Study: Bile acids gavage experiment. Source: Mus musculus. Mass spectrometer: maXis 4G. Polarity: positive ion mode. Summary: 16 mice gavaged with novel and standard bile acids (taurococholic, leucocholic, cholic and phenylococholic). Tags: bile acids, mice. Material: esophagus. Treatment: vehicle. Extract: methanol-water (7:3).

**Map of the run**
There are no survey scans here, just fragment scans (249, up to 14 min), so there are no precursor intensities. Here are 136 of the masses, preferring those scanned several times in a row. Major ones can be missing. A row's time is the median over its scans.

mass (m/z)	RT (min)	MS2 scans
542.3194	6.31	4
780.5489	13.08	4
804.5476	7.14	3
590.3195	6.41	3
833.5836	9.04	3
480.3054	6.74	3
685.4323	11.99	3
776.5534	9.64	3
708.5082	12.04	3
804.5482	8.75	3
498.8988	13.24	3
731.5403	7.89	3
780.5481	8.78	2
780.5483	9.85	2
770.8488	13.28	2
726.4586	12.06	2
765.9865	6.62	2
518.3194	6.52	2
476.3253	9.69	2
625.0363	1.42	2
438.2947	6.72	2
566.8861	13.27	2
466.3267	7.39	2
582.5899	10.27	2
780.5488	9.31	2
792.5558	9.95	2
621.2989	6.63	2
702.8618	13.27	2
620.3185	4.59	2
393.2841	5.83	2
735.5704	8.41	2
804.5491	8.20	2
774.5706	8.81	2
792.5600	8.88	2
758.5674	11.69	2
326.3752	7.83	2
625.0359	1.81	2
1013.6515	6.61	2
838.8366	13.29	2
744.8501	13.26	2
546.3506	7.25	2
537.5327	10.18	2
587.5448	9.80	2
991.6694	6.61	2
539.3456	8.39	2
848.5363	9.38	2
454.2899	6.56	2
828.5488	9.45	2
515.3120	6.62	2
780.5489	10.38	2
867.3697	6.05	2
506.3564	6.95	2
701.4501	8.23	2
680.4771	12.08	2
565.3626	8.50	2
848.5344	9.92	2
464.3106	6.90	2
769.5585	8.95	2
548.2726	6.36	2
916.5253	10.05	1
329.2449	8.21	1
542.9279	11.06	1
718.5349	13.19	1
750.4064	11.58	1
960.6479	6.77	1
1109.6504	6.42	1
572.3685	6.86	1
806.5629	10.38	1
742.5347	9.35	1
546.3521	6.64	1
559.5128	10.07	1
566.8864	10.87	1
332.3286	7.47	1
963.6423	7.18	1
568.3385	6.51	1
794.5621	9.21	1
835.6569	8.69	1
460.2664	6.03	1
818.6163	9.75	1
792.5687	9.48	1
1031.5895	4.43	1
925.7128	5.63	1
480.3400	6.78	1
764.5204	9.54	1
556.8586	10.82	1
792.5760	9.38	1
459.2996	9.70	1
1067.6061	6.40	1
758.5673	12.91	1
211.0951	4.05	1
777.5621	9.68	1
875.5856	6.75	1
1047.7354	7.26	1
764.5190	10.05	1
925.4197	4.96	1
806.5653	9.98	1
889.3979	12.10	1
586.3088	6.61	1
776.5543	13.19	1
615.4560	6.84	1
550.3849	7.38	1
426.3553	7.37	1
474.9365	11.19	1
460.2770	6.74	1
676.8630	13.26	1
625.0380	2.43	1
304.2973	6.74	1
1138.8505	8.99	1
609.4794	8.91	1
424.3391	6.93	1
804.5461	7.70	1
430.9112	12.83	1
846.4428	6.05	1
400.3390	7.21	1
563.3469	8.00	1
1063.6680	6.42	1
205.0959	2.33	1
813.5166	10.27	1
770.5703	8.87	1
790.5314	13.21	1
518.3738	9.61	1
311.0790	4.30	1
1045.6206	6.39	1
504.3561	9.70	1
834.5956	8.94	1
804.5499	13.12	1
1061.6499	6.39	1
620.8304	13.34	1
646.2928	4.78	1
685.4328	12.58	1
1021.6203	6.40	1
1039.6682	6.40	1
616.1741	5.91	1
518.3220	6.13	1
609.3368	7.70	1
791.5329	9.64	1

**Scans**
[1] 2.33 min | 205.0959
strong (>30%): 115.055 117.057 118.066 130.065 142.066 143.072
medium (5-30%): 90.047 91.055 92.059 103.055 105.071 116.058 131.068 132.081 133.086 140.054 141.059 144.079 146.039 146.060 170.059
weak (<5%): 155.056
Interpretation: Tryptophan, C11H12N2O2, [M+H]+, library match (level 2). SMILES NC(Cc1c[nH]c2ccccc12)C(=O)O.
Peak formulas, by exact mass: m/z 91.055 C7H7+ (C4H6N2O2 lost) | m/z 103.055 C8H7+ (C3H6N2O2 lost) | m/z 105.071 C8H9+ (C3H4N2O2 lost) | m/z 115.055 C9H7+ (C2H6N2O2 lost) | m/z 117.057 C8H7N+• | m/z 118.066 C8H8N+ (*c1c[nH]c2ccccc12) | m/z 130.065 C9H8N+ indolylmethyl (quinolinium) | m/z 132.081 C9H10N+ (*Cc1c[nH]c2ccccc12) | m/z 142.066 C10H8N+ (CH5NO2 lost) | m/z 143.072 C10H9N+• | m/z 146.060 C9H8NO+ (C2H5NO lost)

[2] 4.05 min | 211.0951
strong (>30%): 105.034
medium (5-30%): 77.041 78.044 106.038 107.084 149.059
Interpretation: [M+H]+ of C11H14O4, probably 2-(2-Hydroxyethoxy)ethyl benzoate, O=C(OCCOCCO)c1ccccc1. This scan alone may not settle the call. (p = 0.71).
Peak formulas, by exact mass: m/z 105.034 C7H5O+ benzoyl | m/z 149.059 C9H9O2+ (*CCOC(=O)c1ccccc1)
Structure candidates for C11H14O4 [M+H]+, most likely first: 2-(2-Hydroxyethoxy)ethyl benzoate, O=C(OCCOCCO)c1ccccc1: 0.71 | something else: 0.29

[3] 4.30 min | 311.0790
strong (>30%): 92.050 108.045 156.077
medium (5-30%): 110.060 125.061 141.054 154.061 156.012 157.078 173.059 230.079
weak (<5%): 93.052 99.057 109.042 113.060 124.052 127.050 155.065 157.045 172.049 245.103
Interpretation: C12H14N4O4S, seen as [M+H]+. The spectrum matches Sulfadimethoxine, COc1cc(NS(=O)(=O)c2ccc(N)cc2)nc(OC)n1 (MSI level 2).
Peak formulas, by exact mass: m/z 92.050 C6H6N+ (*c1ccc(N)cc1) | m/z 108.045 C6H6NO+ | m/z 110.060 C6H8NO+ | m/z 124.052 C5H6N3O+ (C7H9NO3S lost) | m/z 125.061 C7H9O2+ (C5H6N4O2S lost) | m/z 127.050 C5H7N2O2+ (C7H8N2O2S lost) | m/z 154.061 C6H8N3O2+ (*Nc1cc(OC)nc(OC)n1) | m/z 156.012 C6H6NO2S+ (*S(=O)(=O)c1ccc(N)cc1) | m/z 156.077 C6H10N3O2+ (*Nc1cc(OC)nc(OC)n1) | m/z 245.103 C12H13N4O2+ (H2O2S lost)

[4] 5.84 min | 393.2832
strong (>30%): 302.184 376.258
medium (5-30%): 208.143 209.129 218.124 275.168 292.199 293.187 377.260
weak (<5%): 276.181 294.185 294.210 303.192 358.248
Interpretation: [M+NH4]+ of C21H33N3O3; best candidate, uncertain: CC(C)(C)C(=O)Nc1cc(NC(=O)C(C)(C)C)cc(NC(=O)C(C)(C)C)c1. (p = 0.65).
Peak formulas, by exact mass: m/z 209.129 C11H17N2O2+ (C10H20N2O lost) | m/z 293.187 C16H25N2O3+ (C5H12N2 lost) | m/z 376.258 C21H34N3O3+ (NH3 lost)
Structure candidates for C21H33N3O3 [M+NH4]+, most likely first: CC(C)(C)C(=O)Nc1cc(NC(=O)C(C)(C)C)cc(NC(=O)C(C)(C)C)c1: 0.65 | N-[3,5-bis(2-methylbutanoylamino)phenyl]-2-methylbutanamide, CCC(C)C(=O)Nc1cc(NC(=O)C(C)CC)cc(NC(=O)C(C)CC)c1: 0.05 | something else: 0.30

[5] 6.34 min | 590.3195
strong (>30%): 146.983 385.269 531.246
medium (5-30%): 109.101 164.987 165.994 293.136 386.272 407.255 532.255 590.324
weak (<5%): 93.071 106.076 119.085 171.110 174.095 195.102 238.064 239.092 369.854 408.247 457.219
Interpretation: A weak lead: LPC 22:6, C30H50NO7P, [M+Na]+. (p = 0.64).
Peak formulas, by exact mass: m/z 93.071 C7H9+ | m/z 109.101 C8H13+ | m/z 119.085 C9H11+ | m/z 146.983 C2H5NaO4P+ | m/z 195.102 C11H15O3+ | m/z 408.247 C17H40NNaO6P+ (C13H10O lost) | m/z 531.246 C27H41NaO7P+ (C3H9N lost) | m/z 590.324 C30H50NNaO7P+ precursor

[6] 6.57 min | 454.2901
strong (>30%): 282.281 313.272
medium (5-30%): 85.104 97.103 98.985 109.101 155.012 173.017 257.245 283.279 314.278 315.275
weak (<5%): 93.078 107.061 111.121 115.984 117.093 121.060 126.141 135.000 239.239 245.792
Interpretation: [M+H]+ of LPE 16:0, C21H44NO7P (rule-based lipid annotation).
Peak formulas, by exact mass: m/z 98.985 H4O4P+ | m/z 109.101 C8H13+ | m/z 282.281 C18H36NO+ (C3H9O6P lost) | m/z 313.272 C19H37O3+ (C2H8NO4P lost)

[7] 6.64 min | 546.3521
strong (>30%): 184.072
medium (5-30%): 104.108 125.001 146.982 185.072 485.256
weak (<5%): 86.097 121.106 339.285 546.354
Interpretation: Probably LPC 20:3, C28H52NO7P, as [M+H]+. (p = 0.71).
Peak formulas, by exact mass: m/z 86.097 C5H12N+ | m/z 104.108 C5H14NO+ | m/z 546.354 C28H53NO7P+ precursor

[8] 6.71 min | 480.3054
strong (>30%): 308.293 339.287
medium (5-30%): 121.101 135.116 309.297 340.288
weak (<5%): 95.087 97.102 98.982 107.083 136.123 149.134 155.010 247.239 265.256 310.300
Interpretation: [M+H]+ of LPE 18:1, C23H46NO7P (rule-based lipid annotation).
Peak formulas, by exact mass: m/z 95.087 C7H11+ | m/z 121.101 C9H13+ | m/z 135.116 C10H15+ | m/z 155.010 C3H8O5P+

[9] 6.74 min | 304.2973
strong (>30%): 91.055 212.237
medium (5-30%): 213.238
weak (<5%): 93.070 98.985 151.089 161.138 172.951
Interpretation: [M]+ of C21H38N: Benzododecinium, CCCCCCCCCCCC[N+](C)(C)Cc1ccccc1, or an isomer much like it. (p = 0.94). Class: Benzene and substituted derivatives.
Peak formulas, by exact mass: m/z 91.055 C7H7+ | m/z 212.237 C14H30N+ (C7H8 lost)

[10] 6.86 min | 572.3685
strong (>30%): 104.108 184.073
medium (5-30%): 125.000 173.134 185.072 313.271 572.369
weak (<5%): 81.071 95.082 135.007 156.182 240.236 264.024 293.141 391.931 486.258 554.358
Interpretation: Level 3: LPC 22:4 | C30H54NO7P | [M+H]+.
Peak formulas, by exact mass: m/z 104.108 C5H14NO+ | m/z 125.000 C2H6O4P+ | m/z 173.134 C13H17+ | m/z 572.369 C30H55NO7P+ precursor

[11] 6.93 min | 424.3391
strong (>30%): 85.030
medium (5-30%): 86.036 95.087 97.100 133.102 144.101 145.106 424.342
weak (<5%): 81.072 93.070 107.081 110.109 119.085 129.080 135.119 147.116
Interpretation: Probably CAR 18:2, C25H46NO4, as [M]+. (p = 0.90).
Peak formulas, by exact mass: m/z 85.030 C4H5O2+ | m/z 133.102 C10H13+ | m/z 424.342 C25H46NO4+ precursor

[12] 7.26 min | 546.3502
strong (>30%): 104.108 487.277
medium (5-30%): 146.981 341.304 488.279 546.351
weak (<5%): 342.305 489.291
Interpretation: C26H54NO7P, seen as [M+Na]+: LPC 18:0.
Peak formulas, by exact mass: m/z 104.108 C5H14NO+ | m/z 146.981 C2H5NaO4P+ | m/z 341.304 C21H41O3+ | m/z 487.277 C23H45NaO7P+ (C3H9N lost) | m/z 546.351 C26H54NNaO7P+ precursor

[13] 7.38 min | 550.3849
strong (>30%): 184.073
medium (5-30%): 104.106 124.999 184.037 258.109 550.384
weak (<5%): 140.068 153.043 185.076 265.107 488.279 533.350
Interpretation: lysophosphatidylcholine; LPC 20:1; C28H56NO7P; [M+H]+.
Peak formulas, by exact mass: m/z 104.106 C5H14NO+ | m/z 124.999 C2H6O4P+ | m/z 184.037 C4H11NO5P+ | m/z 258.109 C8H21NO6P+ | m/z 550.384 C28H57NO7P+ precursor

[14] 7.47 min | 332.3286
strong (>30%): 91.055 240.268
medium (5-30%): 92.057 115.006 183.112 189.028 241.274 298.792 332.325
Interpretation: [M]+ of C23H42N: Benzyl-dimethyl-tetradecylammonium, CCCCCCCCCCCCCC[N+](C)(C)Cc1ccccc1, or an isomer much like it. (p = 0.95).
Peak formulas, by exact mass: m/z 91.055 C7H7+ | m/z 240.268 C16H34N+ (C7H8 lost)

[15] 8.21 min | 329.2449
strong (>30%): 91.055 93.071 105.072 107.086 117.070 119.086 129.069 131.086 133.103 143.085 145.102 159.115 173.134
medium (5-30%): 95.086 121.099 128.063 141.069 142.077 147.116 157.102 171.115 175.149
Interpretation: A weak lead: FA 22:6, C22H32O2, [M+H]+. (p = 0.55).
Peak formulas, by exact mass: m/z 91.055 C7H7+ | m/z 93.071 C7H9+ | m/z 95.086 C7H11+ | m/z 107.086 C8H11+ | m/z 117.070 C9H9+ | m/z 119.086 C9H11+ | m/z 128.063 C10H8+• | m/z 129.069 C10H9+ | m/z 131.086 C10H11+ (C12H22O2 lost) | m/z 133.103 C10H13+ (C12H20O2 lost) | m/z 143.085 C11H11+ (C11H22O2 lost) | m/z 145.102 C11H13+ (C11H20O2 lost) | m/z 157.102 C12H13+ (C10H20O2 lost) | m/z 173.134 C13H17+ (C9H16O2 lost) | m/z 175.149 C13H19+ (C9H14O2 lost)

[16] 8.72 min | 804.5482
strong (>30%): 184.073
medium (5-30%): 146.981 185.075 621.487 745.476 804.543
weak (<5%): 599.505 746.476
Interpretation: [M+H]+ of PC 38:7, C46H78NO8P. (p = 0.94)

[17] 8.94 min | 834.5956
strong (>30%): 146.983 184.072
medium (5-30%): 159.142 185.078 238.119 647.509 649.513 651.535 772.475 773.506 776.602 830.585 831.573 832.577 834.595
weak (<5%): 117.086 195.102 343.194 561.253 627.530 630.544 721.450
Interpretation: [M+H]+ of PC 40:6, C48H84NO8P. (p = 1.00).
Peak formulas, by exact mass: m/z 195.102 C11H15O3+ | m/z 238.119 C9H21NO4P+ | m/z 630.544 C40H72NO4+ | m/z 649.513 C36H74O7P+ (C12H11NO lost) | m/z 834.595 C48H85NO8P+ precursor

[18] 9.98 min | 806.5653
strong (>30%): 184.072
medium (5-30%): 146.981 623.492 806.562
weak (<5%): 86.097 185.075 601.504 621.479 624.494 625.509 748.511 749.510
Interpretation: Probably PC 38:6, C46H80NO8P, as [M+H]+. (p = 0.84).
Peak formulas, by exact mass: m/z 749.510 C43H74O8P+ (C3H7N lost) | m/z 806.562 C46H81NO8P+ precursor

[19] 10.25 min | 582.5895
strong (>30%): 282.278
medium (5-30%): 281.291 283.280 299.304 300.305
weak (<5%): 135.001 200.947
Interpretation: [M+NH4]+ of C36H72N2O2; a weak lead is N-[2-(hexadecanoylamino)ethyl]octadecanamide, CCCCCCCCCCCCCCCCCC(=O)NCCNC(=O)CCCCCCCCCCCCCCC or something close to it. (p = 0.68).
Peak formulas, by exact mass: m/z 282.278 C18H36NO+ | m/z 299.304 C18H39N2O+

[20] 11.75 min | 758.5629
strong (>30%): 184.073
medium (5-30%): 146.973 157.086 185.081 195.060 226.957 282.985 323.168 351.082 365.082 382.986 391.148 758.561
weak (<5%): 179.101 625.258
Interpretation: Lipid: PC 34:2 (C42H80NO8P, [M+H]+).
Peak formulas, by exact mass: m/z 157.086 C8H13O3+ | m/z 185.081 C9H13O4+

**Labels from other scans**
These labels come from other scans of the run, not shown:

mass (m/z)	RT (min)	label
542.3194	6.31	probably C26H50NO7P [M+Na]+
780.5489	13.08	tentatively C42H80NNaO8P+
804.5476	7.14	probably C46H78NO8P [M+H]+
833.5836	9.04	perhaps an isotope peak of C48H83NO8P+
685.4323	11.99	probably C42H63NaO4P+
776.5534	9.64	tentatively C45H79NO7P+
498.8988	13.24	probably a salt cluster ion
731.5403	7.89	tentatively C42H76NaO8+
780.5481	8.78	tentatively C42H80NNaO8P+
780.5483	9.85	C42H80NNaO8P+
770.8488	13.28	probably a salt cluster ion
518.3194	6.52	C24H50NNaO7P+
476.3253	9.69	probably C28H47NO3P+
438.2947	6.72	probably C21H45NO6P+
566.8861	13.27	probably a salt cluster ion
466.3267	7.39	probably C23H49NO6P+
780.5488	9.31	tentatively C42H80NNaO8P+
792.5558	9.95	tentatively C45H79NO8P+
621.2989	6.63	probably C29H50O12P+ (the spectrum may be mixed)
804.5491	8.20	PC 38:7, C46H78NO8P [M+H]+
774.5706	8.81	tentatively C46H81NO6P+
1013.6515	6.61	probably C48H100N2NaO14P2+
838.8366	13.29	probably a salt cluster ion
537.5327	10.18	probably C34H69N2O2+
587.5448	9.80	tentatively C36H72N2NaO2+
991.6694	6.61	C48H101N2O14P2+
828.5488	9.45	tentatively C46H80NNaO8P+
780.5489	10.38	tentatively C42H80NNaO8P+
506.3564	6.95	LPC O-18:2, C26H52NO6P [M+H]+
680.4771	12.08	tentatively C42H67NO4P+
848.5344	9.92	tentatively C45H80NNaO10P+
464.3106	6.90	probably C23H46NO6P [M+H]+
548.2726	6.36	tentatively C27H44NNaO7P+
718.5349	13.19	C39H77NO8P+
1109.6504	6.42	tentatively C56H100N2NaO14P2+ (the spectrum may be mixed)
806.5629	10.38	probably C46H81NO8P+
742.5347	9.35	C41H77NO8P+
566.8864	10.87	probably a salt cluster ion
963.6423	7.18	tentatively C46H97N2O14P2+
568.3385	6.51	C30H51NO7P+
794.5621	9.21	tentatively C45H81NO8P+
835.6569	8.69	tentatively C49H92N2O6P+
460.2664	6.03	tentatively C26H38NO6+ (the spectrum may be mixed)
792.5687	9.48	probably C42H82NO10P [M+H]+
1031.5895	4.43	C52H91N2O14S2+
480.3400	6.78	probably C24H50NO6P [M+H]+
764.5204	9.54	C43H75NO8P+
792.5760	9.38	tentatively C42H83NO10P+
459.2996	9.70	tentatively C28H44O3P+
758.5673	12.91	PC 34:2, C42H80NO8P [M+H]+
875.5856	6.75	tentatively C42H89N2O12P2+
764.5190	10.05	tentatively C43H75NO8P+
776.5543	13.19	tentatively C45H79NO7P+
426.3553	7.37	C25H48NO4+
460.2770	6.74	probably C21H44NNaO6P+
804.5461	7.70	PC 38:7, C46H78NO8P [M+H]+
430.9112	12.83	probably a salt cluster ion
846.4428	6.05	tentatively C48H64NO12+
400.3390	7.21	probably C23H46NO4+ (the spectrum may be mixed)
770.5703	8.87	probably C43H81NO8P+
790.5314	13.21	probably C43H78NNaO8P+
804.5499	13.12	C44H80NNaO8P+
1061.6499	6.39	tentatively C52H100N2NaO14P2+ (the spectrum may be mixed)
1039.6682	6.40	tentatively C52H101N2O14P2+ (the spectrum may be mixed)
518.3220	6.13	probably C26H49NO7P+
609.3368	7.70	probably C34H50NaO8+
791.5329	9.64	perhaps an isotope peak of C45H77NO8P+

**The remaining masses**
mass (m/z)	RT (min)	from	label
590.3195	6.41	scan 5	tentatively LPC 22:6, C30H50NO7P [M+Na]+
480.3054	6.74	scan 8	LPE 18:1, C23H46NO7P [M+H]+
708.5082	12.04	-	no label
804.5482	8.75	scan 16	PC 38:7, C46H78NO8P [M+H]+
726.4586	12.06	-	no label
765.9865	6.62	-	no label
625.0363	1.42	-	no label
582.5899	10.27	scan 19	tentatively N-[2-(hexadecanoylamino)ethyl]octadecanamide or an isomer, C36H72N2O2 [M+NH4]+, usually a lab contaminant
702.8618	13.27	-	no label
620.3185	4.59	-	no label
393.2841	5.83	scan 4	tentatively CC(C)(C)C(=O)Nc1cc(NC(=O)C(C)(C)C)cc(NC(=O)C(C)(C)C)c1, C21H33N3O3 [M+NH4]+, usually a lab contaminant
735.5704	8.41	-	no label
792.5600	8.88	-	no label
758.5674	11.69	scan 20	PC 34:2, C42H80NO8P [M+H]+
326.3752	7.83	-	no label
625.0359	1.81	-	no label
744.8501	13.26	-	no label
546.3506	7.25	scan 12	putatively LPC 18:0, C26H54NO7P [M+Na]+
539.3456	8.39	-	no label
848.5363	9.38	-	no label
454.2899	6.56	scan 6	LPE 16:0, C21H44NO7P [M+H]+
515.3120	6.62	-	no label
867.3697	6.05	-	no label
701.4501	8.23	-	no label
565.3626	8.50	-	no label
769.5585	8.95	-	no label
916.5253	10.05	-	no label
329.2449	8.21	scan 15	tentatively FA 22:6, C22H32O2 [M+H]+
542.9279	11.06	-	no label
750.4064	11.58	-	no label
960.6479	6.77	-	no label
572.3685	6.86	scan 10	LPC 22:4, C30H54NO7P [M+H]+
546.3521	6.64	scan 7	likely LPC 20:3, C28H52NO7P [M+H]+
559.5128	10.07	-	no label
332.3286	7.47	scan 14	Benzyl-dimethyl-tetradecylammonium or an isomer, C23H42N [M]+, usually a lab contaminant
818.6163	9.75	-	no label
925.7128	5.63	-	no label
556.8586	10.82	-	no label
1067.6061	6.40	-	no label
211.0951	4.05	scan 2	likely 2-(2-Hydroxyethoxy)ethyl benzoate, C11H14O4 [M+H]+, usually a lab contaminant
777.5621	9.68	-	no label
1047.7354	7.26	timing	probably [2M+H]+ of the molecule that gives 546.3506 (putatively LPC 18:0)
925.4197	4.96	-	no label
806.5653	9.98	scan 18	likely PC 38:6, C46H80NO8P [M+H]+
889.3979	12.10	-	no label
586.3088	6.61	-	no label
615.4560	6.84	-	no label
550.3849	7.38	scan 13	LPC 20:1, C28H56NO7P [M+H]+
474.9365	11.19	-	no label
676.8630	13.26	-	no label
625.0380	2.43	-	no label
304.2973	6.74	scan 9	Benzododecinium or an isomer, C21H38N [M]+, usually a lab contaminant
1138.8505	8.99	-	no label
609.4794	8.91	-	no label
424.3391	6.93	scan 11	likely CAR 18:2, C25H46NO4 [M]+
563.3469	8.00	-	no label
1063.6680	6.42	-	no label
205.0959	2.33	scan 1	putatively Tryptophan, C11H12N2O2 [M+H]+
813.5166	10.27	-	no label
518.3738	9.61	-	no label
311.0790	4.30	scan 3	putatively Sulfadimethoxine, C12H14N4O4S [M+H]+, often an added standard
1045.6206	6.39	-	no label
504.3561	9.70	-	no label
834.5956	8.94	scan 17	PC 40:6, C48H84NO8P [M+H]+
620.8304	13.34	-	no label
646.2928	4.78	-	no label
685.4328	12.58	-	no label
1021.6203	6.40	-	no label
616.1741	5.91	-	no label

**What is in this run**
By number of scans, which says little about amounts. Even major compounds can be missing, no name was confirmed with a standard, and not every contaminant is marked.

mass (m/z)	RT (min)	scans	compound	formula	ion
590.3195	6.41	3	tentatively LPC 22:6	C30H50NO7P	[M+Na]+
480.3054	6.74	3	LPE 18:1	C23H46NO7P	[M+H]+
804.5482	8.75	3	PC 38:7	C46H78NO8P	[M+H]+
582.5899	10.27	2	tentatively N-[2-(hexadecanoylamino)ethyl]octadecanamide or an isomer, usually a lab contaminant	C36H72N2O2	[M+NH4]+
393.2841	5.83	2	tentatively CC(C)(C)C(=O)Nc1cc(NC(=O)C(C)(C)C)cc(NC(=O)C(C)(C)C)c1, usually a lab contaminant	C21H33N3O3	[M+NH4]+
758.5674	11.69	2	PC 34:2	C42H80NO8P	[M+H]+
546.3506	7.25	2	putatively LPC 18:0	C26H54NO7P	[M+Na]+
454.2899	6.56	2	LPE 16:0	C21H44NO7P	[M+H]+
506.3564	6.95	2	LPC O-18:2	C26H52NO6P	[M+H]+
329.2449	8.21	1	tentatively FA 22:6	C22H32O2	[M+H]+
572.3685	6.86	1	LPC 22:4	C30H54NO7P	[M+H]+
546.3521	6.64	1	likely LPC 20:3	C28H52NO7P	[M+H]+
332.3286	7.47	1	Benzyl-dimethyl-tetradecylammonium or an isomer, usually a lab contaminant	C23H42N	[M]+
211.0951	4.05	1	likely 2-(2-Hydroxyethoxy)ethyl benzoate, usually a lab contaminant	C11H14O4	[M+H]+
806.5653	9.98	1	likely PC 38:6	C46H80NO8P	[M+H]+
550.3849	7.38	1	LPC 20:1	C28H56NO7P	[M+H]+
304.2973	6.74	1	Benzododecinium or an isomer, usually a lab contaminant	C21H38N	[M]+
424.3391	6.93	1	likely CAR 18:2	C25H46NO4	[M]+
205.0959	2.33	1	putatively Tryptophan	C11H12N2O2	[M+H]+
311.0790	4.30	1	putatively Sulfadimethoxine, often an added standard	C12H14N4O4S	[M+H]+
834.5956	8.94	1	PC 40:6	C48H84NO8P	[M+H]+